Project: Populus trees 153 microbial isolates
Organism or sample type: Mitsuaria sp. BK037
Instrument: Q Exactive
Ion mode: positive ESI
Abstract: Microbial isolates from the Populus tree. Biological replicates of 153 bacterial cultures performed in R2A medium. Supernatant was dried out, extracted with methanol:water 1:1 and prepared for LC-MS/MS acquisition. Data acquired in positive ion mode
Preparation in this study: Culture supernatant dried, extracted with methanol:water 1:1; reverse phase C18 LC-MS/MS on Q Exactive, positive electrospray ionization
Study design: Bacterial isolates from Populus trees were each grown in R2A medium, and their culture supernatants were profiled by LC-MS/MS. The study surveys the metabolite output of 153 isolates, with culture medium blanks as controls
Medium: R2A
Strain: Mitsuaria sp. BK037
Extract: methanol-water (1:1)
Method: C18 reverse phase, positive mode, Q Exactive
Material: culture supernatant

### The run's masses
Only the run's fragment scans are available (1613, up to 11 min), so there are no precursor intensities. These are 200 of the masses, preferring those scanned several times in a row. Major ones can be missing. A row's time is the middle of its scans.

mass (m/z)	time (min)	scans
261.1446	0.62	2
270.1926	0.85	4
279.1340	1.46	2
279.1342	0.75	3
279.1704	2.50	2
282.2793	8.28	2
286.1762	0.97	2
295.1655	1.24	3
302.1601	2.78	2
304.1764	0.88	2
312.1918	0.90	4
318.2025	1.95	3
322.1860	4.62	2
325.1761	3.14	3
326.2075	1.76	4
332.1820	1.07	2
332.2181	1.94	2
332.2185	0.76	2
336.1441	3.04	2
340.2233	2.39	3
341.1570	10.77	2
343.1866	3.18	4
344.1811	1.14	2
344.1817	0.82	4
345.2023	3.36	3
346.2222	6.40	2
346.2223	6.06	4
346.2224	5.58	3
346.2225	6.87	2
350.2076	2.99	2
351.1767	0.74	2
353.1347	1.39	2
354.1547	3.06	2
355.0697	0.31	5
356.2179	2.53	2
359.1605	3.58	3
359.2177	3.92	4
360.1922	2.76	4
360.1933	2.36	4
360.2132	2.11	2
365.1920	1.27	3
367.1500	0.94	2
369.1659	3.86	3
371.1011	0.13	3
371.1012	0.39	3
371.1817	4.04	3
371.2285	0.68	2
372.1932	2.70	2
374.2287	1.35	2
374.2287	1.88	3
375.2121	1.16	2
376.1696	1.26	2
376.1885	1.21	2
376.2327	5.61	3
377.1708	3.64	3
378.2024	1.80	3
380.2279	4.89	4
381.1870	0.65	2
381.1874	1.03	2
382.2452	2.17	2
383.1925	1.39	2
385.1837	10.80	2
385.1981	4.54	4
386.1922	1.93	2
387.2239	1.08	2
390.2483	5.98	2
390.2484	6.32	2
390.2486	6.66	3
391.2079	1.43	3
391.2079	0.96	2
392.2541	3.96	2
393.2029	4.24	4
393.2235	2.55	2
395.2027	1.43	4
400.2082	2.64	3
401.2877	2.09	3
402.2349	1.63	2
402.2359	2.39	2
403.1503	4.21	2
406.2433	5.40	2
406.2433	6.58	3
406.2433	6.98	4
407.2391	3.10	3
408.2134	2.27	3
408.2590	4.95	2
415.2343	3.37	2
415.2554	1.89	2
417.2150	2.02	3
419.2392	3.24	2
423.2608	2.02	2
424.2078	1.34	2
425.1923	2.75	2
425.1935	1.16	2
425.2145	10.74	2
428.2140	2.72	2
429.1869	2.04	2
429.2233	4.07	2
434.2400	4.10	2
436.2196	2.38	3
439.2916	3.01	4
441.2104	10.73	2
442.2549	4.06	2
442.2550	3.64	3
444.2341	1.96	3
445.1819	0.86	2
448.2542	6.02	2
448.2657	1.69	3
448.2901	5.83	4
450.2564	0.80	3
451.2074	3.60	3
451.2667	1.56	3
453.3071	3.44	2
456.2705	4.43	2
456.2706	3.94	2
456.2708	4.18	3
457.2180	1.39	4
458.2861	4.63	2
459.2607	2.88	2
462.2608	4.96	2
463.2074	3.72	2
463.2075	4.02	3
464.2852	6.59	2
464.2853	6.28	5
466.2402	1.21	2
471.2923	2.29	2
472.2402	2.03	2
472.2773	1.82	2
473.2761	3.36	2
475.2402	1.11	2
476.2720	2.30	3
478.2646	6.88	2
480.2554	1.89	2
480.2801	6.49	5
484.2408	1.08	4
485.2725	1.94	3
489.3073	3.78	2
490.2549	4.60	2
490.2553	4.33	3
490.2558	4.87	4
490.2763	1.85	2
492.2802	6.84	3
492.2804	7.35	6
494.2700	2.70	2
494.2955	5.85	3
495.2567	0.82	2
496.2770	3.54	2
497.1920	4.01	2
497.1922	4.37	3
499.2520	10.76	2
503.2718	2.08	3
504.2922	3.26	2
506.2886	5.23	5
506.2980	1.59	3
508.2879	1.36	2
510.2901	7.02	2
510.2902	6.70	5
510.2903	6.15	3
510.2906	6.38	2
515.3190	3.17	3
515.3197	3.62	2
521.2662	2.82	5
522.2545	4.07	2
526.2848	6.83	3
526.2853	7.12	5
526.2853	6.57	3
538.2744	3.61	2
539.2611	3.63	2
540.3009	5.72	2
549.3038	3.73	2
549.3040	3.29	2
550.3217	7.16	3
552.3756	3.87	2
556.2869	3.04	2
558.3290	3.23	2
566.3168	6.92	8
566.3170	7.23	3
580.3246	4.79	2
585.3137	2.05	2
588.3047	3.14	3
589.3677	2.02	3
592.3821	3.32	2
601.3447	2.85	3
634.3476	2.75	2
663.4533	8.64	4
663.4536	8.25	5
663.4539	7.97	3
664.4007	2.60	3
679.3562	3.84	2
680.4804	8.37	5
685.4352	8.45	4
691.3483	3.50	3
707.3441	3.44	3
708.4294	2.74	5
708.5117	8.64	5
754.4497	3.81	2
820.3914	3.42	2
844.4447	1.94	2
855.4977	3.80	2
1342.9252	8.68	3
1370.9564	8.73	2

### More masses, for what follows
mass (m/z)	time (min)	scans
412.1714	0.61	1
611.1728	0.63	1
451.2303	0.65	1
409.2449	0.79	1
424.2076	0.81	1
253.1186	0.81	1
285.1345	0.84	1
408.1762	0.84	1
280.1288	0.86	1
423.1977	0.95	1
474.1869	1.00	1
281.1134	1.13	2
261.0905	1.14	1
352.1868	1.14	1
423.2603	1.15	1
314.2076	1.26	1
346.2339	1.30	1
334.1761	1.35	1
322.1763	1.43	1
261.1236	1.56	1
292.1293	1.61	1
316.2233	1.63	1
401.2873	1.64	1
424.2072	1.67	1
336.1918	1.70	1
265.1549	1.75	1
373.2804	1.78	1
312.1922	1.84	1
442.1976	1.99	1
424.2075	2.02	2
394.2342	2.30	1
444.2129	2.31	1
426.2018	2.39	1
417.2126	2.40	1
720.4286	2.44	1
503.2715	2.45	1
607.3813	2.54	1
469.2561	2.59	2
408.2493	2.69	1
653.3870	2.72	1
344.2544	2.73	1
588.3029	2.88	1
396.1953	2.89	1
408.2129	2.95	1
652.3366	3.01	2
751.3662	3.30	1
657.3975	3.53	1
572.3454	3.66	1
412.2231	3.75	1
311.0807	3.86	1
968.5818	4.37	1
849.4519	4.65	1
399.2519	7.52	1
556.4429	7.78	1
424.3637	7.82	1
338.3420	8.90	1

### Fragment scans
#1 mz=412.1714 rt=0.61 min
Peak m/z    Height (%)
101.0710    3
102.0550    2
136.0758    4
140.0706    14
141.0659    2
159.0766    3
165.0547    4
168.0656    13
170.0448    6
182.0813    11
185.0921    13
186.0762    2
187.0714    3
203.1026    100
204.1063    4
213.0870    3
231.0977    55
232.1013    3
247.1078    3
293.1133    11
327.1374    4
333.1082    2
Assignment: [M+H]+ of C18H25N3O8; a weak lead is Thr-Glu-Tyr, CC(O)C(N)C(=O)NC(CCC(=O)O)C(=O)NC(Cc1ccc(O)cc1)C(=O)O or something close to it. (p = 0.52).
Assigned peaks:
  m/z 136.0758 C8H10NO+
  m/z 140.0706 C7H10NO2+
  m/z 168.0656 C8H10NO3+
  m/z 170.0448 C7H8NO4+
  m/z 182.0813 C9H12NO3+
  m/z 185.0921 C8H13N2O3+
  m/z 203.1026 C8H15N2O4+
  m/z 231.0977 C9H15N2O5+
  m/z 293.1133 C14H17N2O5+
Chance of each structure for C18H25N3O8 [M+H]+:
  Thr-Glu-Tyr, CC(O)C(N)C(=O)NC(CCC(=O)O)C(=O)NC(Cc1ccc(O)cc1)C(=O)O 25%
  something else 75%

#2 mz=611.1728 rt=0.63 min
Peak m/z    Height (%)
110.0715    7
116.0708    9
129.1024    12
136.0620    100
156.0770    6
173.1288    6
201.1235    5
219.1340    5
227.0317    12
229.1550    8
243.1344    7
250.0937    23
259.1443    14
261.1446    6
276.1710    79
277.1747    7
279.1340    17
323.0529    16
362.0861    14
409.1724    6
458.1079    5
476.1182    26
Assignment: [M+H]+ of C21H27N10O10P; a weak lead is COCC1OC(n2cnc3c(N)ncnc32)C(OP(=O)(O)OCC2OC(n3cnc4c(N)ncnc43)C(O)C2O)C1O or something close to it. (p = 0.52). Likely class: Purine nucleotides.
Assigned peaks:
  m/z 110.0715 C5H8N3+
  m/z 116.0708 C5H10NO2+
  m/z 136.0620 C5H6N5+
  m/z 156.0770 C6H10N3O2+
  m/z 173.1288 C8H17N2O2+
  m/z 219.1340 C9H19N2O4+
  m/z 229.1550 C11H21N2O3+
  m/z 243.1344 C11H19N2O4+
  m/z 250.0937 C10H12N5O3+

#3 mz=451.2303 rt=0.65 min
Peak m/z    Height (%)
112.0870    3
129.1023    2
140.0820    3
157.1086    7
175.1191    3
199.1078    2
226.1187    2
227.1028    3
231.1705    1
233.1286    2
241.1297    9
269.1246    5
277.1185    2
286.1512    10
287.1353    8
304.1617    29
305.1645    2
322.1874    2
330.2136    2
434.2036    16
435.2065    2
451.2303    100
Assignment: [M+H]+ of C20H30N6O6; a weak lead is Arg-Glu-Phe, NC(N)=NCCCC(N)C(=O)NC(CCC(=O)O)C(=O)NC(Cc1ccccc1)C(=O)O or something close to it. (p = 0.52).
Assigned peaks:
  m/z 112.0870 C5H10N3+
  m/z 140.0820 C6H10N3O+
  m/z 157.1086 C6H13N4O+
  m/z 175.1191 C6H15N4O2+
  m/z 199.1078 C9H15N2O3+
  m/z 226.1187 C10H16N3O3+
  m/z 227.1028 C10H15N2O4+
  m/z 231.1705 C11H23N2O3+
  m/z 233.1286 C13H17N2O2+
  m/z 241.1297 C10H17N4O3+
  m/z 269.1246 C11H17N4O4+
  m/z 277.1185 C14H17N2O4+
  m/z 286.1512 C11H20N5O4+
  m/z 287.1353 C11H19N4O5+
  m/z 304.1617 C11H22N5O5+
  m/z 322.1874 C15H24N5O3+
  m/z 330.2136 C14H28N5O4+
  m/z 434.2036 C20H28N5O6+ loss of NH3
  m/z 451.2303 precursor
Chance of each structure for C20H30N6O6 [M+H]+:
  Arg-Glu-Phe, NC(N)=NCCCC(N)C(=O)NC(CCC(=O)O)C(=O)NC(Cc1ccccc1)C(=O)O 22%
  something else 78%

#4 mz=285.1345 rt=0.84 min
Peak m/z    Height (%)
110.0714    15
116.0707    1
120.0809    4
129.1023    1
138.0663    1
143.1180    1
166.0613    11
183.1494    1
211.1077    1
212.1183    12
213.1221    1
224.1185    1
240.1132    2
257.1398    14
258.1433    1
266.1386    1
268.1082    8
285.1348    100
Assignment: [M+H]+ of C15H16N4O2; a weak lead is CYCLO(-HIS-PHE), O=C1NC(Cc2cnc[nH]2)C(=O)NC1Cc1ccccc1 or something close to it. (p = 0.65).
Assigned peaks:
  m/z 110.0714 C5H8N3+
  m/z 116.0707 C5H10NO2+
  m/z 138.0663 C6H8N3O+
  m/z 166.0613 C7H8N3O2+
  m/z 212.1183 C13H14N3+ loss of C2H3NO2
  m/z 240.1132 C14H14N3O+ loss of CH3NO
  m/z 257.1398 C14H17N4O+ loss of CO
  m/z 268.1082 C15H14N3O2+ loss of NH3
  m/z 285.1348 precursor

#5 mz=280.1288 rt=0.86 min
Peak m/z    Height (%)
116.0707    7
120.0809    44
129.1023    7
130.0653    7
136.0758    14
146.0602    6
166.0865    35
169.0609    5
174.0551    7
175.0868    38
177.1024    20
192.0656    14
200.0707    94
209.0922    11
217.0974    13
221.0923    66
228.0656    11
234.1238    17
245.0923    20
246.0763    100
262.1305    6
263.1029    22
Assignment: Level 3: C13H17N3O4 | [M+H]+ | asparaginyl-phenylalanine or isomer | NC(=O)CC(N)C(=O)NC(Cc1ccccc1)C(=O)O.
Assigned peaks:
  m/z 130.0653 C9H8N+
  m/z 166.0865 C9H12NO2+
  m/z 175.0868 C10H11N2O+
  m/z 177.1024 C10H13N2O+
  m/z 200.0707 C12H10NO2+
  m/z 217.0974 C12H13N2O2+ loss of CH5NO2
  m/z 221.0923 C11H13N2O3+ loss of C2H5NO
  m/z 234.1238 C12H16N3O2+ loss of CH2O2
  m/z 245.0923 C13H13N2O3+ loss of H2O + NH3
  m/z 263.1029 C13H15N2O4+ loss of NH3

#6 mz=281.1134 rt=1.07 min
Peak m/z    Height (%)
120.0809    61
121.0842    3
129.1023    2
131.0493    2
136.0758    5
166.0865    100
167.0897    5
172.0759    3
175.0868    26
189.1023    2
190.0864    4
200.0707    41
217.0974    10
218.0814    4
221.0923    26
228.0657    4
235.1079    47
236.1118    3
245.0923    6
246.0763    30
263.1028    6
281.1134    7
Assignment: Neutral formula C13H16N2O5 ([M+H]+); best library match Asp-Phe, SMILES NC(CC(=O)O)C(=O)NC(Cc1ccccc1)C(=O)O.
Assigned peaks:
  m/z 131.0493 C9H7O+
  m/z 166.0865 C9H12NO2+ (*NC(Cc1ccccc1)C(=O)O)
  m/z 172.0759 C11H10NO+
  m/z 175.0868 C10H11N2O+
  m/z 189.1023 C11H13N2O+ loss of C2H4O4
  m/z 190.0864 C11H12NO2+ loss of C2H5NO3
  m/z 200.0707 C12H10NO2+
  m/z 217.0974 C12H13N2O2+ loss of CH2O2 + H2O
  m/z 218.0814 C12H12NO3+ loss of CH5NO2
  m/z 221.0923 C11H13N2O3+ (*C(N)C(=O)NC(Cc1ccccc1)C(=O)O)
  m/z 228.0657 C13H10NO3+ loss of 2 H2O + NH3
  m/z 235.1079 C12H15N2O3+ loss of CH2O2
  m/z 245.0923 C13H13N2O3+ loss of 2 H2O
  m/z 246.0763 C13H12NO4+ loss of H2O + NH3
  m/z 263.1028 C13H15N2O4+ loss of H2O
  m/z 281.1134 precursor

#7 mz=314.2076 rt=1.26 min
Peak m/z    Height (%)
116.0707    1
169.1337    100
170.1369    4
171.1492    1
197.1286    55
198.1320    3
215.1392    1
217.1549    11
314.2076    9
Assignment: Likely Pro-Val-Val, CC(C)C(NC(=O)C(NC(=O)C1CCCN1)C(C)C)C(=O)O or a close isomer (C15H27N3O4, [M+H]+). (p = 0.79). Likely class: Polypeptides.
Assigned peaks:
  m/z 169.1337 C9H17N2O+
  m/z 197.1286 C10H17N2O2+
  m/z 217.1549 C10H21N2O3+ loss of C5H7NO
  m/z 314.2076 precursor

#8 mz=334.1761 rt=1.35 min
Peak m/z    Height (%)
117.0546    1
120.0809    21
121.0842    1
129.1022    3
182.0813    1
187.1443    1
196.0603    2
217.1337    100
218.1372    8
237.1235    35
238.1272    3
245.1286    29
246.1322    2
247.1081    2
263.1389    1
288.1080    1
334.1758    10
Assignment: [M+H]+ of C17H23N3O4; a weak lead is Pro-Phe-Ala, CC(NC(=O)C(Cc1ccccc1)NC(=O)C1CCCN1)C(=O)O or something close to it. (p = 0.52). Likely class: Polypeptides.
Assigned peaks:
  m/z 217.1337 C13H17N2O+
  m/z 237.1235 C12H17N2O3+ loss of C5H7NO
  m/z 245.1286 C14H17N2O2+ loss of C3H7NO2
  m/z 334.1758 precursor
Chance of each structure for C17H23N3O4 [M+H]+:
  Pro-Phe-Ala, CC(NC(=O)C(Cc1ccccc1)NC(=O)C1CCCN1)C(=O)O 35%
  something else 65%

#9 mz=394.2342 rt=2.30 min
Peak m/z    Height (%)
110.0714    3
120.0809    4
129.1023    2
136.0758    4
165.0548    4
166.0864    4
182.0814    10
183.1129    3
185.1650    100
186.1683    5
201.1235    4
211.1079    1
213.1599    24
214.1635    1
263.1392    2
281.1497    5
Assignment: [M+H]+ of C20H31N3O5; a weak lead is Val-Leu-Tyr, CC(C)CC(NC(=O)C(N)C(C)C)C(=O)NC(Cc1ccc(O)cc1)C(=O)O or something close to it. (p = 0.52).
Assigned peaks:
  m/z 136.0758 C8H10NO+
  m/z 166.0864 C9H12NO2+
  m/z 182.0814 C9H12NO3+
  m/z 185.1650 C10H21N2O+
  m/z 201.1235 C9H17N2O3+
  m/z 213.1599 C11H21N2O2+
  m/z 281.1497 C14H21N2O4+

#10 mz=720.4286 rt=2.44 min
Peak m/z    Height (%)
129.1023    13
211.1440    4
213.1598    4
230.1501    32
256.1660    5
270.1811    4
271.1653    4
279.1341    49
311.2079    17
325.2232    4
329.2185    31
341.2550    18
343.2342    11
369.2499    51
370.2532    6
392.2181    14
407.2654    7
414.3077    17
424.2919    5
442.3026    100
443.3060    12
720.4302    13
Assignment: [M+H]+ of C35H57N7O9; a weak lead is CCC(C)C(NC(=O)C(NC(=O)C(CCCCN)NC(=O)C(N)C(C)O)C(C)C)C(=O)N1CCCC1C(=O)NC(Cc1ccc(O)cc1)C(=O)O or something close to it. (p = 0.50).
Assigned peaks:
  m/z 230.1501 C10H20N3O3+
  m/z 256.1660 C12H22N3O3+
  m/z 271.1653 C13H23N2O4+
  m/z 279.1341 C14H19N2O4+
  m/z 329.2185 C15H29N4O4+
  m/z 341.2550 C17H33N4O3+
  m/z 343.2342 C16H31N4O4+
  m/z 414.3077 C20H40N5O4+
  m/z 720.4302 precursor

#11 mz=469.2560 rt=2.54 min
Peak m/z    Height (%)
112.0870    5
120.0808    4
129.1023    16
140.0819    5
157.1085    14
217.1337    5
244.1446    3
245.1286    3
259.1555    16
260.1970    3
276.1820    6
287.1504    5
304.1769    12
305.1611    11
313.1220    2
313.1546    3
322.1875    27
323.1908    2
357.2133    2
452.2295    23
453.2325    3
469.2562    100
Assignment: [M+H]+ of C24H32N6O4; a weak lead is Arg-Phe-Phe, NC(N)=NCCCC(N)C(=O)NC(Cc1ccccc1)C(=O)NC(Cc1ccccc1)C(=O)O or something close to it. (p = 0.52).
Assigned peaks:
  m/z 112.0870 C5H10N3+
  m/z 140.0819 C6H10N3O+
  m/z 157.1085 C6H13N4O+
  m/z 217.1337 C13H17N2O+
  m/z 244.1446 C14H18N3O+
  m/z 245.1286 C14H17N2O2+
  m/z 259.1555 C14H19N4O+
  m/z 260.1970 C12H26N3O3+
  m/z 276.1820 C14H22N5O+
  m/z 287.1504 C15H19N4O2+
  m/z 304.1769 C15H22N5O2+
  m/z 305.1611 C15H21N4O3+
  m/z 313.1546 C18H21N2O3+
  m/z 322.1875 C15H24N5O3+
  m/z 452.2295 C24H30N5O4+ loss of NH3
  m/z 469.2562 precursor
Chance of each structure for C24H32N6O4 [M+H]+:
  Arg-Phe-Phe, NC(N)=NCCCC(N)C(=O)NC(Cc1ccccc1)C(=O)NC(Cc1ccccc1)C(=O)O 39%
  Phe-Arg-Phe, NC(N)=NCCCC(NC(=O)C(N)Cc1ccccc1)C(=O)NC(Cc1ccccc1)C(=O)O 5%
  something else 56%

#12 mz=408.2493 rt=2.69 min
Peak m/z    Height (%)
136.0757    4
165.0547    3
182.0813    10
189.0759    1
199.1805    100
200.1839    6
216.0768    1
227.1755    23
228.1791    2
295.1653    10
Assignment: [M+H]+ of C21H33N3O5; a weak lead is Ile-Leu-Tyr, CCC(C)C(N)C(=O)NC(CC(C)C)C(=O)NC(Cc1ccc(O)cc1)C(=O)O or something close to it. (p = 0.52).
Assigned peaks:
  m/z 136.0757 C8H10NO+
  m/z 182.0813 C9H12NO3+
  m/z 199.1805 C11H23N2O+
  m/z 227.1755 C12H23N2O2+
  m/z 295.1653 C15H23N2O4+

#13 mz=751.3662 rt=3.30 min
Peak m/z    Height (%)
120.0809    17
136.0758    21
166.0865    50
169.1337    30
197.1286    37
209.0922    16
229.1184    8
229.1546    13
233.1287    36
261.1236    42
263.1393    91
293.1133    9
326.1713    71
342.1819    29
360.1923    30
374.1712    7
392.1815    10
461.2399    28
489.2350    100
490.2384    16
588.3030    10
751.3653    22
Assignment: Likely CC(C)C(NC(=O)C1CCCN1C(=O)C(N)Cc1ccc(O)cc1)C(=O)NC(CCC(=O)O)C(=O)N1CCCC1C(=O)NC(Cc1ccccc1)C(=O)O or a close isomer (C38H50N6O10, [M+H]+). (p = 0.78).
Assigned peaks:
  m/z 136.0758 C8H10NO+
  m/z 166.0865 C9H12NO2+
  m/z 169.1337 C9H17N2O+
  m/z 197.1286 C10H17N2O2+
  m/z 209.0922 C10H13N2O3+
  m/z 229.1184 C10H17N2O4+
  m/z 229.1546 C11H21N2O3+
  m/z 233.1287 C13H17N2O2+
  m/z 261.1236 C14H17N2O3+
  m/z 263.1393 C14H19N2O3+
  m/z 293.1133 C14H17N2O5+
  m/z 326.1713 C15H24N3O5+
  m/z 342.1819 C19H24N3O3+
  m/z 360.1923 C19H26N3O4+
  m/z 374.1712 C19H24N3O5+
  m/z 392.1815 C19H26N3O6+
  m/z 489.2350 C24H33N4O7+
  m/z 588.3030 C29H42N5O8+
  m/z 751.3653 precursor

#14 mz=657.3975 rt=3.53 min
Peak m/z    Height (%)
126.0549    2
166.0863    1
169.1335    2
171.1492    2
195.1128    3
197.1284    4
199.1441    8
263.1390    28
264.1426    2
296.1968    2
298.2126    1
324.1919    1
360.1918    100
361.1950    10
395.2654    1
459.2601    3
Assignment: Likely CC(C)C(N)C(=O)NC(C(=O)NC(C(=O)N1CCCC1C(=O)N1CCCC1C(=O)NC(Cc1ccccc1)C(=O)O)C(C)C)C(C)C or a close isomer (C34H52N6O7, [M+H]+). (p = 0.72).
Assigned peaks:
  m/z 197.1284 C10H17N2O2+
  m/z 199.1441 C10H19N2O2+
  m/z 263.1390 C14H19N2O3+
  m/z 360.1918 C19H26N3O4+

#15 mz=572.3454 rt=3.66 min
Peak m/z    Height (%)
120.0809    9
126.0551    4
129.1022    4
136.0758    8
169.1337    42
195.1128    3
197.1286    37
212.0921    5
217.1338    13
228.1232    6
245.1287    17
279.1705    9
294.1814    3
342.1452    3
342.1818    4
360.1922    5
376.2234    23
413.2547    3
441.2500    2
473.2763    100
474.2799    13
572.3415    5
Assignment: [M+H]+ of C30H45N5O6; a weak lead is CC(C)CC(NC(=O)C(Cc1ccccc1)NC(=O)C1CCCN1C(=O)C1CCCN1C(=O)C(N)C(C)C)C(=O)O or something close to it. (p = 0.54). Likely class: Polypeptides.
Assigned peaks:
  m/z 126.0551 C6H8NO2+
  m/z 136.0758 C8H10NO+
  m/z 169.1337 C9H17N2O+
  m/z 197.1286 C10H17N2O2+
  m/z 212.0921 C10H14NO4+
  m/z 217.1338 C13H17N2O+
  m/z 228.1232 C11H18NO4+
  m/z 245.1287 C14H17N2O2+
  m/z 279.1705 C15H23N2O3+
  m/z 360.1922 C19H26N3O4+
  m/z 376.2234 C20H30N3O4+
  m/z 473.2763 C25H37N4O5+ loss of C5H9NO
  m/z 572.3415 precursor

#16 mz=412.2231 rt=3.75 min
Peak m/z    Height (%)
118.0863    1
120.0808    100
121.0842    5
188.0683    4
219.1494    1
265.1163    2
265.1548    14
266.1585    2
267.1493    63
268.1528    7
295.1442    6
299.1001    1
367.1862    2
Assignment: Likely Phe-Phe-Val, CC(C)C(NC(=O)C(Cc1ccccc1)NC(=O)C(N)Cc1ccccc1)C(=O)O or a close isomer (C23H29N3O4, [M+H]+). (p = 0.73).
Assigned peaks:
  m/z 265.1548 C14H21N2O3+
  m/z 267.1493 C17H19N2O+
  m/z 295.1442 C18H19N2O2+

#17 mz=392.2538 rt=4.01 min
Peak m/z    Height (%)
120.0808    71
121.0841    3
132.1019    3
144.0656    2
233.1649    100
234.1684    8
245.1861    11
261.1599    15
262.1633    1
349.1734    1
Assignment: [M+H]+ of C21H33N3O4; a weak lead is Phe-Leu-Leu, CC(C)CC(NC(=O)C(CC(C)C)NC(=O)C(N)Cc1ccccc1)C(=O)O or something close to it. (p = 0.53). Likely class: Polypeptides.
Assigned peaks:
  m/z 233.1649 C14H21N2O+
  m/z 245.1861 C12H25N2O3+
  m/z 261.1599 C15H21N2O2+
Chance of each structure for C21H33N3O4 [M+H]+:
  Phe-Leu-Leu, CC(C)CC(NC(=O)C(CC(C)C)NC(=O)C(N)Cc1ccccc1)C(=O)O 34%
  Phe-Leu-Ile, CCC(C)C(NC(=O)C(CC(C)C)NC(=O)C(N)Cc1ccccc1)C(=O)O 14%
  Phe-Ile-Leu, CCC(C)C(NC(=O)C(N)Cc1ccccc1)C(=O)NC(CC(C)C)C(=O)O 8%
  Phe-Ile-Ile, CCC(C)C(NC(=O)C(NC(=O)C(N)Cc1ccccc1)C(C)CC)C(=O)O 5%
  something else 39%

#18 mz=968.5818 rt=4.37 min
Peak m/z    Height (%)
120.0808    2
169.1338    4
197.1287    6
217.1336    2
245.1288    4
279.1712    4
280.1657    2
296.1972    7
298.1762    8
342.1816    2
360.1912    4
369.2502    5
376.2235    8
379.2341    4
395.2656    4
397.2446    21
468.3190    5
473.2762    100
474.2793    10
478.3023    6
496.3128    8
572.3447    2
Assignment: [M+H]+ of C49H77N9O11; a weak lead is CC(C)CC(NC(=O)C(Cc1ccccc1)NC(=O)C1CCCN1C(=O)C1CCCN1C(=O)C(NC(=O)C(NC(=O)C(NC(=O)C1CCCN1C(=O)C(N)C(C)O)C(C)C)C(C)C)C(C)C)C(=O)O or something close to it. (p = 0.50).
Assigned peaks:
  m/z 169.1338 C9H17N2O+
  m/z 197.1287 C10H17N2O2+
  m/z 296.1972 C15H26N3O3+
  m/z 298.1762 C14H24N3O4+
  m/z 360.1912 C19H26N3O4+
Chance of each structure for C49H77N9O11 [M+H]+:
  CC(C)CC(NC(=O)C(Cc1ccccc1)NC(=O)C1CCCN1C(=O)C1CCCN1C(=O)C(NC(=O)C(NC(=O)C(NC(=O)C1CCCN1C(=O)C(N)C(C)O)C(C)C)C(C)C)C(C)C)C(=O)O 38%
  something else 62%

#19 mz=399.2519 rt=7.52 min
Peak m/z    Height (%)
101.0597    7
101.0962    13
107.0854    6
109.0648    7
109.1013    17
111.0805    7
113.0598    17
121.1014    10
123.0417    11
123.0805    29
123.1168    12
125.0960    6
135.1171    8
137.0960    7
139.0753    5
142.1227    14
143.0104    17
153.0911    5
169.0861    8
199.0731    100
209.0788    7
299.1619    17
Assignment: [M+H]+ of C18H39O7P; best candidate, uncertain: Tri(butoxyethyl)phosphate, CCCCOCCOP(=O)(OCCOCCCC)OCCOCCCC. This scan alone may not settle the call. (p = 0.69).
Assigned peaks:
  m/z 101.0597 C5H9O2+
  m/z 101.0962 C6H13O+
  m/z 107.0854 C8H11+
  m/z 109.0648 C7H9O+
  m/z 109.1013 C8H13+
  m/z 111.0805 C7H11O+
  m/z 113.0598 C6H9O2+
  m/z 121.1014 C9H13+
  m/z 123.0805 C8H11O+
  m/z 123.1168 C9H15+
  m/z 125.0960 C8H13O+
  m/z 135.1171 C10H15+
  m/z 137.0960 C9H13O+
  m/z 139.0753 C8H11O2+
  m/z 143.0104 C2H8O5P+
  m/z 153.0911 C9H13O2+
  m/z 169.0861 C9H13O3+
  m/z 199.0731 C6H16O5P+
  m/z 299.1619 C12H28O6P+
Chance of each structure for C18H39O7P [M+H]+:
  Tri(butoxyethyl)phosphate, CCCCOCCOP(=O)(OCCOCCCC)OCCOCCCC 69%
  something else 31%

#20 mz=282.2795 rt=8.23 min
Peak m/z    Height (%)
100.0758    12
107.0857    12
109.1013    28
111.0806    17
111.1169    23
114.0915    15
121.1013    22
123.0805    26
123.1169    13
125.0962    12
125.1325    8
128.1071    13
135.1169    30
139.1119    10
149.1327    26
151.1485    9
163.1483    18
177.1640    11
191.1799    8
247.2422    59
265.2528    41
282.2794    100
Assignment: Tentatively the lipid FA 18:1 amide (C18H35NO, [M+H]+). (p = 0.54).
Assigned peaks:
  m/z 100.0758 C5H10NO+
  m/z 107.0857 C8H11+
  m/z 109.1013 C8H13+
  m/z 111.0806 C7H11O+
  m/z 111.1169 C8H15+
  m/z 114.0915 C6H12NO+
  m/z 121.1013 C9H13+
  m/z 123.0805 C8H11O+
  m/z 123.1169 C9H15+
  m/z 125.0962 C8H13O+
  m/z 125.1325 C9H17+
  m/z 128.1071 C7H14NO+
  m/z 135.1169 C10H15+
  m/z 139.1119 C9H15O+
  m/z 149.1327 C11H17+
  m/z 151.1485 C11H19+
  m/z 247.2422 C18H31+ loss of H2O + NH3
  m/z 265.2528 C18H33O+ loss of NH3
  m/z 282.2794 precursor

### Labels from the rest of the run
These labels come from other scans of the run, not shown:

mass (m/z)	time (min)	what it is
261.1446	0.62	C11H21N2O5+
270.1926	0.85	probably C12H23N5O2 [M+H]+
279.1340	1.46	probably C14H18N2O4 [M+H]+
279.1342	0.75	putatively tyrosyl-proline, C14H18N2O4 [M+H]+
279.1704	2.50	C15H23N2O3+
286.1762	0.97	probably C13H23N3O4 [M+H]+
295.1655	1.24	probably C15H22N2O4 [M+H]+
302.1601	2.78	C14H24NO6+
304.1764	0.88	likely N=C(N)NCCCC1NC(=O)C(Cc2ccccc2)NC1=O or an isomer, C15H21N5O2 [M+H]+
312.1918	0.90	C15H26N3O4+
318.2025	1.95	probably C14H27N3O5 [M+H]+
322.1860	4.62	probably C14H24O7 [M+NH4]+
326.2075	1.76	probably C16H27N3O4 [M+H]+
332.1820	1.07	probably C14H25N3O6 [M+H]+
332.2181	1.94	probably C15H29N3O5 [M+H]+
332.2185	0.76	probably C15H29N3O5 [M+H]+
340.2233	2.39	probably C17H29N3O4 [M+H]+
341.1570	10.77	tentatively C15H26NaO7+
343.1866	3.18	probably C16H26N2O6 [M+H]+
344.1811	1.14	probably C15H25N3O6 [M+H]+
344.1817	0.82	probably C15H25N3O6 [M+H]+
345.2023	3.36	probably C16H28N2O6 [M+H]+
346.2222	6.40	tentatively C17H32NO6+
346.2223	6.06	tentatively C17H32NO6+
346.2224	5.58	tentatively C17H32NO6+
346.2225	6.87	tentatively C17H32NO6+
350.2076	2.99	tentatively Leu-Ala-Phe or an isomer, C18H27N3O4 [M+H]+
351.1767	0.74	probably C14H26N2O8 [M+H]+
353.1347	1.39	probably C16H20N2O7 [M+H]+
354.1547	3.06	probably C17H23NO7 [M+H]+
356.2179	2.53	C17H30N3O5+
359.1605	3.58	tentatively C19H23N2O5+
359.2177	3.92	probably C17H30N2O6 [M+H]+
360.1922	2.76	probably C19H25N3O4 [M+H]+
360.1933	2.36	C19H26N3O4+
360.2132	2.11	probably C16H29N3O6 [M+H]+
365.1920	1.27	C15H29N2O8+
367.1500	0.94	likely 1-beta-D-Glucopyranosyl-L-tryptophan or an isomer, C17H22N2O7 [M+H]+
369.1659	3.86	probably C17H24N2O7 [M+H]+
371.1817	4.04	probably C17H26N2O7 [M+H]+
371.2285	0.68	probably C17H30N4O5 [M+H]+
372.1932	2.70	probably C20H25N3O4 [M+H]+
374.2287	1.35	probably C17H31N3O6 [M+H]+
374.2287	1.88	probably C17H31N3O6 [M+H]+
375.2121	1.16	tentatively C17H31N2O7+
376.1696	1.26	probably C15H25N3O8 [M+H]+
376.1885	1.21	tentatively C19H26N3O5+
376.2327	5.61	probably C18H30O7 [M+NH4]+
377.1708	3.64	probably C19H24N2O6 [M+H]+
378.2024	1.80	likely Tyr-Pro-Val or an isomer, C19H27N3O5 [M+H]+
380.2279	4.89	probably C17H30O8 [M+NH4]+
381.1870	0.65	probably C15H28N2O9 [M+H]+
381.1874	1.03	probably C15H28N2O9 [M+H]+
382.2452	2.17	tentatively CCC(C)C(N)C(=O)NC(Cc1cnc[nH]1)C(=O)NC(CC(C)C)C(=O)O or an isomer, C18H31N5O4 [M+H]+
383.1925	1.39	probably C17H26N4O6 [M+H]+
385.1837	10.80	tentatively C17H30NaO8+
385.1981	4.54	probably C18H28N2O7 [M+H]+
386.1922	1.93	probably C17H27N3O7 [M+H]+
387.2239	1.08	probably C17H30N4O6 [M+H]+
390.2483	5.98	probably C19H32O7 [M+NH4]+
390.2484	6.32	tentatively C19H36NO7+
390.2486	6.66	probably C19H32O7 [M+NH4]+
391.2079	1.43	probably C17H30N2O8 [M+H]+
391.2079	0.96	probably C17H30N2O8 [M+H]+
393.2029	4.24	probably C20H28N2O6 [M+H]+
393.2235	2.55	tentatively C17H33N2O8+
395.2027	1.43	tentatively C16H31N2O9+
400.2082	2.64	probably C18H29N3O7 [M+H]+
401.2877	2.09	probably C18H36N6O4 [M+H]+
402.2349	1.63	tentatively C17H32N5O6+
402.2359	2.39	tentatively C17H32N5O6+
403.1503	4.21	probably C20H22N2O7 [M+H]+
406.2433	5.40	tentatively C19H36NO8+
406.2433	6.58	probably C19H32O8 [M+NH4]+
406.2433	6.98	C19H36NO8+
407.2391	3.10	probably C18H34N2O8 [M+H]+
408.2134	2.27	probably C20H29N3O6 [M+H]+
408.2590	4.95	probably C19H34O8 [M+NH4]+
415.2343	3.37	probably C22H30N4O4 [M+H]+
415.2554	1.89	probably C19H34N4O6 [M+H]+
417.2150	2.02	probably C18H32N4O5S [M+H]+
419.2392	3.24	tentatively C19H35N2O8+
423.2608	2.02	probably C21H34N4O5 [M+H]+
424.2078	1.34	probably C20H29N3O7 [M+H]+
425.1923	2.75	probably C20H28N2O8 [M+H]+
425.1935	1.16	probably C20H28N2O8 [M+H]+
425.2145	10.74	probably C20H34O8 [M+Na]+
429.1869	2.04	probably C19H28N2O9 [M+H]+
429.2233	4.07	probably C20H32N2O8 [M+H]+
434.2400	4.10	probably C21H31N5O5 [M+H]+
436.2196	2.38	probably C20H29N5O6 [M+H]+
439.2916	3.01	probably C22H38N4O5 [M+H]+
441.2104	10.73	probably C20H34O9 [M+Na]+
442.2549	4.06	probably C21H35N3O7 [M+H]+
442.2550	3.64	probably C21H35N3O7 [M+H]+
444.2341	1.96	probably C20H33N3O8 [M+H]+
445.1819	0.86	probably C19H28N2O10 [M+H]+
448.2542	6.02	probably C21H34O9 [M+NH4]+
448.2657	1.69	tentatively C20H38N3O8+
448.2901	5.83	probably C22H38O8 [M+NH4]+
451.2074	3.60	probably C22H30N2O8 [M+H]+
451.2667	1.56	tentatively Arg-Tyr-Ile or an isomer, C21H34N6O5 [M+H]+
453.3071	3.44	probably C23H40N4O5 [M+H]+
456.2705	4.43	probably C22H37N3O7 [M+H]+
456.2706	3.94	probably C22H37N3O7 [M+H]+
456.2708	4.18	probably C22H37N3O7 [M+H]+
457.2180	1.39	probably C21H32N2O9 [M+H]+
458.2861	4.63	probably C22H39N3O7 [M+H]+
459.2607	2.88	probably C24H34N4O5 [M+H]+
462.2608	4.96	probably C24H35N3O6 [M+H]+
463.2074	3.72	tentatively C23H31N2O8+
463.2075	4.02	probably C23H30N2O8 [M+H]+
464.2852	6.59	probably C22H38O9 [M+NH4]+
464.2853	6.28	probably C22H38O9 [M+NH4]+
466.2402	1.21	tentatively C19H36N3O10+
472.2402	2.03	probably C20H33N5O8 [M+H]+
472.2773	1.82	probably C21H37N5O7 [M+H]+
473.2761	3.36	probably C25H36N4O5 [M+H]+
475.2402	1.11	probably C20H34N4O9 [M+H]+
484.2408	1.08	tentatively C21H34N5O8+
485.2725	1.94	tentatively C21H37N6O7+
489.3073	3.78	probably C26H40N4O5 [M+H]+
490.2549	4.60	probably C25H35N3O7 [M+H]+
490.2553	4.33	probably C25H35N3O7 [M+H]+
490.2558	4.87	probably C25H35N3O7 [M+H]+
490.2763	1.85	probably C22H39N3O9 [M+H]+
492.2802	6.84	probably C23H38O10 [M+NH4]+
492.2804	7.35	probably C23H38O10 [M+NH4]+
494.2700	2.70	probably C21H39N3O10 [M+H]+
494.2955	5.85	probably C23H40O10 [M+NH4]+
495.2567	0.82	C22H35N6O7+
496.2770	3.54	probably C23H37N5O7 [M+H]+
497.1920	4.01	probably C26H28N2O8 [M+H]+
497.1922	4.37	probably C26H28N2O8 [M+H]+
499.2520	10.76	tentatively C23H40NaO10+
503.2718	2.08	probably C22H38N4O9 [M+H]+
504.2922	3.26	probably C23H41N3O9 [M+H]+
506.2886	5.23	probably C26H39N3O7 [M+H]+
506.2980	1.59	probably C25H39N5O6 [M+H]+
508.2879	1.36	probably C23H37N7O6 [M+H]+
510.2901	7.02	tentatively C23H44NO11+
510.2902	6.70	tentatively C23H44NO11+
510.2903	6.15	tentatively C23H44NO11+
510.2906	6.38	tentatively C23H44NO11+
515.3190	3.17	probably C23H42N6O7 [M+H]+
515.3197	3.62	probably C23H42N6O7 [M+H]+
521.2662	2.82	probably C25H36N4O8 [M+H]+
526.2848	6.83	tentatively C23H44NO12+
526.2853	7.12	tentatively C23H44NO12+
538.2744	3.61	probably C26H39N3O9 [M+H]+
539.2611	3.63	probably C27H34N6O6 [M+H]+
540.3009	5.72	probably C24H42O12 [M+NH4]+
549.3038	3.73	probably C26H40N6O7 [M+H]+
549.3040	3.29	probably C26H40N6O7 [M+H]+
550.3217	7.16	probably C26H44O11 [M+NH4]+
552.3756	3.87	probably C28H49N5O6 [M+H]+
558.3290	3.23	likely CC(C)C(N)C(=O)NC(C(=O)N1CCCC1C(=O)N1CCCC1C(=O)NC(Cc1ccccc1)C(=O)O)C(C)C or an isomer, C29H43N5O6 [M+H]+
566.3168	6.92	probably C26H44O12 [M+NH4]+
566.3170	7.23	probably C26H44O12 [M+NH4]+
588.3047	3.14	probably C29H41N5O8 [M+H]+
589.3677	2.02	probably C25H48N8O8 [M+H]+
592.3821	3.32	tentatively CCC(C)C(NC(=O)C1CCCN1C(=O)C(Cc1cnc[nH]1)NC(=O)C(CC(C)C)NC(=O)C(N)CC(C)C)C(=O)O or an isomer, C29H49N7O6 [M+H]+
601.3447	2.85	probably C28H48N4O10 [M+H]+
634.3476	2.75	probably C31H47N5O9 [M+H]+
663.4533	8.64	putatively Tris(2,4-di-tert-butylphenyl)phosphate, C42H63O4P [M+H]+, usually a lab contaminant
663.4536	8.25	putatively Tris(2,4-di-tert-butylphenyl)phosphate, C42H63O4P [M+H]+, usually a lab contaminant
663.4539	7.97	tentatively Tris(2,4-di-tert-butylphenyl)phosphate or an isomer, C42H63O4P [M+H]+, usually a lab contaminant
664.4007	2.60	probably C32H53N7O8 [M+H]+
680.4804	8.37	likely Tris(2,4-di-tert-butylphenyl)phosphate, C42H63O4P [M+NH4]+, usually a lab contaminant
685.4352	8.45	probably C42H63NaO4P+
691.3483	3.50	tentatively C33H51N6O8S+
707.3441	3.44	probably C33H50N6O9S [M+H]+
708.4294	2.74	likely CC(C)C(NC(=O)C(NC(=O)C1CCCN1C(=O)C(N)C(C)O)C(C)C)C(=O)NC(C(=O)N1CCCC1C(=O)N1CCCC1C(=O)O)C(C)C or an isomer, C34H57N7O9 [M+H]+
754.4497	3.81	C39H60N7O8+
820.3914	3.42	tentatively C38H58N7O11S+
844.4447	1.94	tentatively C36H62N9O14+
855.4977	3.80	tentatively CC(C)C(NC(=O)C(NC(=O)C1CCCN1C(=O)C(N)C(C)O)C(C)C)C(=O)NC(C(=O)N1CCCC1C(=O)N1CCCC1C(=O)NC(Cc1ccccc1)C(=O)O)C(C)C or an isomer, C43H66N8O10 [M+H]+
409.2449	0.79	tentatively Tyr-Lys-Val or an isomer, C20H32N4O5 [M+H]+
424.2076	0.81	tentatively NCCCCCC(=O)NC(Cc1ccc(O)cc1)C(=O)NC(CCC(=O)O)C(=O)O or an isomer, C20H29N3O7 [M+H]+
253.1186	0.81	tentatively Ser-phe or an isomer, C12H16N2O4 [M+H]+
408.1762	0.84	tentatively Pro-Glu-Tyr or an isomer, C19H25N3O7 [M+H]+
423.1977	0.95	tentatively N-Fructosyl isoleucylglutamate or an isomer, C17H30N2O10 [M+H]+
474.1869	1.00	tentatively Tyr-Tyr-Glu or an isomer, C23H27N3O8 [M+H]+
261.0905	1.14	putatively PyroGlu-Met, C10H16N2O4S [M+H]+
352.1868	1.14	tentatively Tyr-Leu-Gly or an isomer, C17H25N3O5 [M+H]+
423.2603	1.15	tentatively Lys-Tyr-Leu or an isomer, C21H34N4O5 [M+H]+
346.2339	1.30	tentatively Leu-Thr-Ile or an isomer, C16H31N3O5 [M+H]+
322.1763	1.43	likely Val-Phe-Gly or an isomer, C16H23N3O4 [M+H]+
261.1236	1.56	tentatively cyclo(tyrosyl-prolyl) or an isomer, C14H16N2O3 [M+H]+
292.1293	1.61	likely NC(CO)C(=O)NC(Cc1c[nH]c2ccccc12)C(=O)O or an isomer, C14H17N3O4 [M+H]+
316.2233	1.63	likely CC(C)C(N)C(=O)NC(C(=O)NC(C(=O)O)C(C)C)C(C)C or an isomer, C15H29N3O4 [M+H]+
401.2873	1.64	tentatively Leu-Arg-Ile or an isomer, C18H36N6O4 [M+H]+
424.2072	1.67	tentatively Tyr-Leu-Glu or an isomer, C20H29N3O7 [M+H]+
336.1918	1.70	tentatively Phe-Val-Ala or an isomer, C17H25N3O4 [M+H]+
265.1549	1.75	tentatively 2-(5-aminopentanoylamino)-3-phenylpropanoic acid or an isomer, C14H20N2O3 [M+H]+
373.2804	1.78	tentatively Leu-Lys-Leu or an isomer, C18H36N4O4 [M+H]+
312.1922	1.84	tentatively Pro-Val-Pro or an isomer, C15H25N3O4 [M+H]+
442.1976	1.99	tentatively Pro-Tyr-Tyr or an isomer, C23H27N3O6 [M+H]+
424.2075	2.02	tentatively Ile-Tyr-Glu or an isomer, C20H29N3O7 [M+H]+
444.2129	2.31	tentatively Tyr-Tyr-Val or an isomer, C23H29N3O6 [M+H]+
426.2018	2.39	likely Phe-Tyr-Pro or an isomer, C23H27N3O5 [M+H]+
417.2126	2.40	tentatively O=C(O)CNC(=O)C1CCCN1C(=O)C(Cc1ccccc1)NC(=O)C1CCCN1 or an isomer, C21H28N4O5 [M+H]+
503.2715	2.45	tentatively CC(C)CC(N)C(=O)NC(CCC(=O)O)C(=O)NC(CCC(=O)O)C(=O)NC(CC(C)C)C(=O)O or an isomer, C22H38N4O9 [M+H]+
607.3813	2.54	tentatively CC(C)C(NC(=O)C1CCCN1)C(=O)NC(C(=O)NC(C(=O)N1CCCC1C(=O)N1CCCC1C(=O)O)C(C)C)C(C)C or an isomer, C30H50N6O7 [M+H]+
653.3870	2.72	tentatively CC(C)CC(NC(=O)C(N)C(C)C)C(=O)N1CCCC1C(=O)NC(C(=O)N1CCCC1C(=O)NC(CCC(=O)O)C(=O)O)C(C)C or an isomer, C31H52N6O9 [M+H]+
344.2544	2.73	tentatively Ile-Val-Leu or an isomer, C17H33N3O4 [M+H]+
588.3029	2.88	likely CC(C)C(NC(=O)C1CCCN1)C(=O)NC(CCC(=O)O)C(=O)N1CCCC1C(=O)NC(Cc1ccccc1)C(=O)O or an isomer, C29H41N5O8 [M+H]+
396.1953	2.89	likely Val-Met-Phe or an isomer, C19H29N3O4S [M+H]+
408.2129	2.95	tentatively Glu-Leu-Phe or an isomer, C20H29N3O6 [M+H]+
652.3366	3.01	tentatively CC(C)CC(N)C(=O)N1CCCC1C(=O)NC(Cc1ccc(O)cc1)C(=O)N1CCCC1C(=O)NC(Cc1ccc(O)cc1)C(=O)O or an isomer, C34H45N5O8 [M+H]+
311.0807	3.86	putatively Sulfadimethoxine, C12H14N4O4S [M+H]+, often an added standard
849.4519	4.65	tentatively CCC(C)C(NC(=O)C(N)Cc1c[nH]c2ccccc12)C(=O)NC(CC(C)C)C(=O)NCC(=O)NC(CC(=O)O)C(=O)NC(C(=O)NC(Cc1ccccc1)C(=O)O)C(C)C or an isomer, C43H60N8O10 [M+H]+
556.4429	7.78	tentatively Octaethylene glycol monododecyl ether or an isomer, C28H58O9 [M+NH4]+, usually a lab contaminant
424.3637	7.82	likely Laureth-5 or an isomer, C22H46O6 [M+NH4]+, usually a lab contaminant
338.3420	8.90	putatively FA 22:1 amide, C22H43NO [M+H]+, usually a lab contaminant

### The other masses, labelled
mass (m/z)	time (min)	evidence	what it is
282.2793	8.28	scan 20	tentatively FA 18:1 amide, C18H35NO [M+H]+, usually a lab contaminant
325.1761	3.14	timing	probably [M+H-H2O]+ of the molecule that gives 343.1866 (C16H26N2O6)
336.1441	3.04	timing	probably [M+H-H2O]+ of the molecule that gives 354.1547 (C17H23NO7)
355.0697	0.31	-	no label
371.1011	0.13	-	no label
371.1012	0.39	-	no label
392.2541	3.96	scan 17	tentatively Phe-Leu-Leu or an isomer, C21H33N3O4 [M+H]+
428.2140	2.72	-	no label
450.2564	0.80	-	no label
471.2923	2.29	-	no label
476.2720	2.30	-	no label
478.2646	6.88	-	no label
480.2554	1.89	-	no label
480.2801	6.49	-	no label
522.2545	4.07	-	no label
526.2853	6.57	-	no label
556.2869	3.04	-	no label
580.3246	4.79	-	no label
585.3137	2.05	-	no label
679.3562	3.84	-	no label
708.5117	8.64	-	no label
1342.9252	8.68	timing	probably [2M+NH4]+ of the molecule that gives 663.4533 (putatively Tris(2,4-di-tert-butylphenyl)phosphate), usually a lab contaminant
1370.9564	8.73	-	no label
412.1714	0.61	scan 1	tentatively Thr-Glu-Tyr or an isomer, C18H25N3O8 [M+H]+
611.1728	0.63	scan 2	tentatively COCC1OC(n2cnc3c(N)ncnc32)C(OP(=O)(O)OCC2OC(n3cnc4c(N)ncnc43)C(O)C2O)C1O or an isomer, C21H27N10O10P [M+H]+
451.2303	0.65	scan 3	tentatively Arg-Glu-Phe or an isomer, C20H30N6O6 [M+H]+
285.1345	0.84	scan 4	tentatively CYCLO(-HIS-PHE) or an isomer, C15H16N4O2 [M+H]+
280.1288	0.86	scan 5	tentatively asparaginyl-phenylalanine or an isomer, C13H17N3O4 [M+H]+
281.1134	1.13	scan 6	putatively Asp-Phe, C13H16N2O5 [M+H]+
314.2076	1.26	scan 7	likely Pro-Val-Val or an isomer, C15H27N3O4 [M+H]+
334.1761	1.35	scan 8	tentatively Pro-Phe-Ala or an isomer, C17H23N3O4 [M+H]+
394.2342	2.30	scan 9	tentatively Val-Leu-Tyr or an isomer, C20H31N3O5 [M+H]+
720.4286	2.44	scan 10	tentatively CCC(C)C(NC(=O)C(NC(=O)C(CCCCN)NC(=O)C(N)C(C)O)C(C)C)C(=O)N1CCCC1C(=O)NC(Cc1ccc(O)cc1)C(=O)O or an isomer, C35H57N7O9 [M+H]+
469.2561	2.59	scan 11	tentatively Arg-Phe-Phe or an isomer, C24H32N6O4 [M+H]+
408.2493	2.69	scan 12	tentatively Ile-Leu-Tyr or an isomer, C21H33N3O5 [M+H]+
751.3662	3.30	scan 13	likely CC(C)C(NC(=O)C1CCCN1C(=O)C(N)Cc1ccc(O)cc1)C(=O)NC(CCC(=O)O)C(=O)N1CCCC1C(=O)NC(Cc1ccccc1)C(=O)O or an isomer, C38H50N6O10 [M+H]+
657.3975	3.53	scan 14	likely CC(C)C(N)C(=O)NC(C(=O)NC(C(=O)N1CCCC1C(=O)N1CCCC1C(=O)NC(Cc1ccccc1)C(=O)O)C(C)C)C(C)C or an isomer, C34H52N6O7 [M+H]+
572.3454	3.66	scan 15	tentatively CC(C)CC(NC(=O)C(Cc1ccccc1)NC(=O)C1CCCN1C(=O)C1CCCN1C(=O)C(N)C(C)C)C(=O)O or an isomer, C30H45N5O6 [M+H]+
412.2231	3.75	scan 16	likely Phe-Phe-Val or an isomer, C23H29N3O4 [M+H]+
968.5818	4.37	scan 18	tentatively CC(C)CC(NC(=O)C(Cc1ccccc1)NC(=O)C1CCCN1C(=O)C1CCCN1C(=O)C(NC(=O)C(NC(=O)C(NC(=O)C1CCCN1C(=O)C(N)C(C)O)C(C)C)C(C)C)C(C)C)C(=O)O or an isomer, C49H77N9O11 [M+H]+
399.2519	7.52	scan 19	tentatively Tri(butoxyethyl)phosphate, C18H39O7P [M+H]+, usually a lab contaminant

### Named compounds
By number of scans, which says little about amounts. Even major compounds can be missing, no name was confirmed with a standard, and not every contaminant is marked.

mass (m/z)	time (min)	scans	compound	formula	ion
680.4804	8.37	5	likely Tris(2,4-di-tert-butylphenyl)phosphate, usually a lab contaminant	C42H63O4P	[M+NH4]+
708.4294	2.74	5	likely CC(C)C(NC(=O)C(NC(=O)C1CCCN1C(=O)C(N)C(C)O)C(C)C)C(=O)NC(C(=O)N1CCCC1C(=O)N1CCCC1C(=O)O)C(C)C or an isomer	C34H57N7O9	[M+H]+
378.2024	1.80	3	likely Tyr-Pro-Val or an isomer	C19H27N3O5	[M+H]+
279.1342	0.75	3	putatively tyrosyl-proline	C14H18N2O4	[M+H]+
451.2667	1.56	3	tentatively Arg-Tyr-Ile or an isomer	C21H34N6O5	[M+H]+
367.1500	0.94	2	likely 1-beta-D-Glucopyranosyl-L-tryptophan or an isomer	C17H22N2O7	[M+H]+
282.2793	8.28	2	tentatively FA 18:1 amide, usually a lab contaminant	C18H35NO	[M+H]+
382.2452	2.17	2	tentatively CCC(C)C(N)C(=O)NC(Cc1cnc[nH]1)C(=O)NC(CC(C)C)C(=O)O or an isomer	C18H31N5O4	[M+H]+
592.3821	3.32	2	tentatively CCC(C)C(NC(=O)C1CCCN1C(=O)C(Cc1cnc[nH]1)NC(=O)C(CC(C)C)NC(=O)C(N)CC(C)C)C(=O)O or an isomer	C29H49N7O6	[M+H]+
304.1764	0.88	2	likely N=C(N)NCCCC1NC(=O)C(Cc2ccccc2)NC1=O or an isomer	C15H21N5O2	[M+H]+
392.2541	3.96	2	tentatively Phe-Leu-Leu or an isomer	C21H33N3O4	[M+H]+
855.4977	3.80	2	tentatively CC(C)C(NC(=O)C(NC(=O)C1CCCN1C(=O)C(N)C(C)O)C(C)C)C(=O)NC(C(=O)N1CCCC1C(=O)N1CCCC1C(=O)NC(Cc1ccccc1)C(=O)O)C(C)C or an isomer	C43H66N8O10	[M+H]+
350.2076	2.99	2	tentatively Leu-Ala-Phe or an isomer	C18H27N3O4	[M+H]+
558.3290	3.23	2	likely CC(C)C(N)C(=O)NC(C(=O)N1CCCC1C(=O)N1CCCC1C(=O)NC(Cc1ccccc1)C(=O)O)C(C)C or an isomer	C29H43N5O6	[M+H]+
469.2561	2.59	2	tentatively Arg-Phe-Phe or an isomer	C24H32N6O4	[M+H]+
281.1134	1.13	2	putatively Asp-Phe	C13H16N2O5	[M+H]+
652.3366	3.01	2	tentatively CC(C)CC(N)C(=O)N1CCCC1C(=O)NC(Cc1ccc(O)cc1)C(=O)N1CCCC1C(=O)NC(Cc1ccc(O)cc1)C(=O)O or an isomer	C34H45N5O8	[M+H]+
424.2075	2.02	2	tentatively Ile-Tyr-Glu or an isomer	C20H29N3O7	[M+H]+
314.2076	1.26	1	likely Pro-Val-Val or an isomer	C15H27N3O4	[M+H]+
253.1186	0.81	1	tentatively Ser-phe or an isomer	C12H16N2O4	[M+H]+
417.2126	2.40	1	tentatively O=C(O)CNC(=O)C1CCCN1C(=O)C(Cc1ccccc1)NC(=O)C1CCCN1 or an isomer	C21H28N4O5	[M+H]+
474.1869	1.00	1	tentatively Tyr-Tyr-Glu or an isomer	C23H27N3O8	[M+H]+
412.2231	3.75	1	likely Phe-Phe-Val or an isomer	C23H29N3O4	[M+H]+
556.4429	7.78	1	tentatively Octaethylene glycol monododecyl ether or an isomer, usually a lab contaminant	C28H58O9	[M+NH4]+
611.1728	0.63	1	tentatively COCC1OC(n2cnc3c(N)ncnc32)C(OP(=O)(O)OCC2OC(n3cnc4c(N)ncnc43)C(O)C2O)C1O or an isomer	C21H27N10O10P	[M+H]+
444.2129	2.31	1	tentatively Tyr-Tyr-Val or an isomer	C23H29N3O6	[M+H]+
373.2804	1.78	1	tentatively Leu-Lys-Leu or an isomer	C18H36N4O4	[M+H]+
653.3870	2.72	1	tentatively CC(C)CC(NC(=O)C(N)C(C)C)C(=O)N1CCCC1C(=O)NC(C(=O)N1CCCC1C(=O)NC(CCC(=O)O)C(=O)O)C(C)C or an isomer	C31H52N6O9	[M+H]+
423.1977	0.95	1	tentatively N-Fructosyl isoleucylglutamate or an isomer	C17H30N2O10	[M+H]+
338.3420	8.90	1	putatively FA 22:1 amide, usually a lab contaminant	C22H43NO	[M+H]+
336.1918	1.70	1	tentatively Phe-Val-Ala or an isomer	C17H25N3O4	[M+H]+
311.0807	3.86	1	putatively Sulfadimethoxine, often an added standard	C12H14N4O4S	[M+H]+
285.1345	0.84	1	tentatively CYCLO(-HIS-PHE) or an isomer	C15H16N4O2	[M+H]+
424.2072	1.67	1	tentatively Tyr-Leu-Glu or an isomer	C20H29N3O7	[M+H]+
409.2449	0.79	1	tentatively Tyr-Lys-Val or an isomer	C20H32N4O5	[M+H]+
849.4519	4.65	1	tentatively CCC(C)C(NC(=O)C(N)Cc1c[nH]c2ccccc12)C(=O)NC(CC(C)C)C(=O)NCC(=O)NC(CC(=O)O)C(=O)NC(C(=O)NC(Cc1ccccc1)C(=O)O)C(C)C or an isomer	C43H60N8O10	[M+H]+
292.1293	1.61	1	likely NC(CO)C(=O)NC(Cc1c[nH]c2ccccc12)C(=O)O or an isomer	C14H17N3O4	[M+H]+
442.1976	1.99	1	tentatively Pro-Tyr-Tyr or an isomer	C23H27N3O6	[M+H]+
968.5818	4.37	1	tentatively CC(C)CC(NC(=O)C(Cc1ccccc1)NC(=O)C1CCCN1C(=O)C1CCCN1C(=O)C(NC(=O)C(NC(=O)C(NC(=O)C1CCCN1C(=O)C(N)C(C)O)C(C)C)C(C)C)C(C)C)C(=O)O or an isomer	C49H77N9O11	[M+H]+
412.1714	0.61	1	tentatively Thr-Glu-Tyr or an isomer	C18H25N3O8	[M+H]+
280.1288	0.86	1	tentatively asparaginyl-phenylalanine or an isomer	C13H17N3O4	[M+H]+
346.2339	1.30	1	tentatively Leu-Thr-Ile or an isomer	C16H31N3O5	[M+H]+
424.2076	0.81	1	tentatively NCCCCCC(=O)NC(Cc1ccc(O)cc1)C(=O)NC(CCC(=O)O)C(=O)O or an isomer	C20H29N3O7	[M+H]+
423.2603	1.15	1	tentatively Lys-Tyr-Leu or an isomer	C21H34N4O5	[M+H]+
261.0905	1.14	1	putatively PyroGlu-Met	C10H16N2O4S	[M+H]+
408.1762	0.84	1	tentatively Pro-Glu-Tyr or an isomer	C19H25N3O7	[M+H]+
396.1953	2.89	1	likely Val-Met-Phe or an isomer	C19H29N3O4S	[M+H]+
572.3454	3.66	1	tentatively CC(C)CC(NC(=O)C(Cc1ccccc1)NC(=O)C1CCCN1C(=O)C1CCCN1C(=O)C(N)C(C)C)C(=O)O or an isomer	C30H45N5O6	[M+H]+
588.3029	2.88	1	likely CC(C)C(NC(=O)C1CCCN1)C(=O)NC(CCC(=O)O)C(=O)N1CCCC1C(=O)NC(Cc1ccccc1)C(=O)O or an isomer	C29H41N5O8	[M+H]+
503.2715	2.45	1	tentatively CC(C)CC(N)C(=O)NC(CCC(=O)O)C(=O)NC(CCC(=O)O)C(=O)NC(CC(C)C)C(=O)O or an isomer	C22H38N4O9	[M+H]+
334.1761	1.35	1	tentatively Pro-Phe-Ala or an isomer	C17H23N3O4	[M+H]+
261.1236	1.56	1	tentatively cyclo(tyrosyl-prolyl) or an isomer	C14H16N2O3	[M+H]+
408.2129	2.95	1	tentatively Glu-Leu-Phe or an isomer	C20H29N3O6	[M+H]+
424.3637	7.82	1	likely Laureth-5 or an isomer, usually a lab contaminant	C22H46O6	[M+NH4]+
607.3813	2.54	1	tentatively CC(C)C(NC(=O)C1CCCN1)C(=O)NC(C(=O)NC(C(=O)N1CCCC1C(=O)N1CCCC1C(=O)O)C(C)C)C(C)C or an isomer	C30H50N6O7	[M+H]+
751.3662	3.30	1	likely CC(C)C(NC(=O)C1CCCN1C(=O)C(N)Cc1ccc(O)cc1)C(=O)NC(CCC(=O)O)C(=O)N1CCCC1C(=O)NC(Cc1ccccc1)C(=O)O or an isomer	C38H50N6O10	[M+H]+
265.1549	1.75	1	tentatively 2-(5-aminopentanoylamino)-3-phenylpropanoic acid or an isomer	C14H20N2O3	[M+H]+
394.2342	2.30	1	tentatively Val-Leu-Tyr or an isomer	C20H31N3O5	[M+H]+
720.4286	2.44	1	tentatively CCC(C)C(NC(=O)C(NC(=O)C(CCCCN)NC(=O)C(N)C(C)O)C(C)C)C(=O)N1CCCC1C(=O)NC(Cc1ccc(O)cc1)C(=O)O or an isomer	C35H57N7O9	[M+H]+
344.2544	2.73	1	tentatively Ile-Val-Leu or an isomer	C17H33N3O4	[M+H]+
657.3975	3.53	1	likely CC(C)C(N)C(=O)NC(C(=O)NC(C(=O)N1CCCC1C(=O)N1CCCC1C(=O)NC(Cc1ccccc1)C(=O)O)C(C)C)C(C)C or an isomer	C34H52N6O7	[M+H]+
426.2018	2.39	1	likely Phe-Tyr-Pro or an isomer	C23H27N3O5	[M+H]+
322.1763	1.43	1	likely Val-Phe-Gly or an isomer	C16H23N3O4	[M+H]+
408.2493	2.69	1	tentatively Ile-Leu-Tyr or an isomer	C21H33N3O5	[M+H]+
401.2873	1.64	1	tentatively Leu-Arg-Ile or an isomer	C18H36N6O4	[M+H]+
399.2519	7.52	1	tentatively Tri(butoxyethyl)phosphate, usually a lab contaminant	C18H39O7P	[M+H]+
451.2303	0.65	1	tentatively Arg-Glu-Phe or an isomer	C20H30N6O6	[M+H]+
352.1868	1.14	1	tentatively Tyr-Leu-Gly or an isomer	C17H25N3O5	[M+H]+
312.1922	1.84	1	tentatively Pro-Val-Pro or an isomer	C15H25N3O4	[M+H]+
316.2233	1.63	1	likely CC(C)C(N)C(=O)NC(C(=O)NC(C(=O)O)C(C)C)C(C)C or an isomer	C15H29N3O4	[M+H]+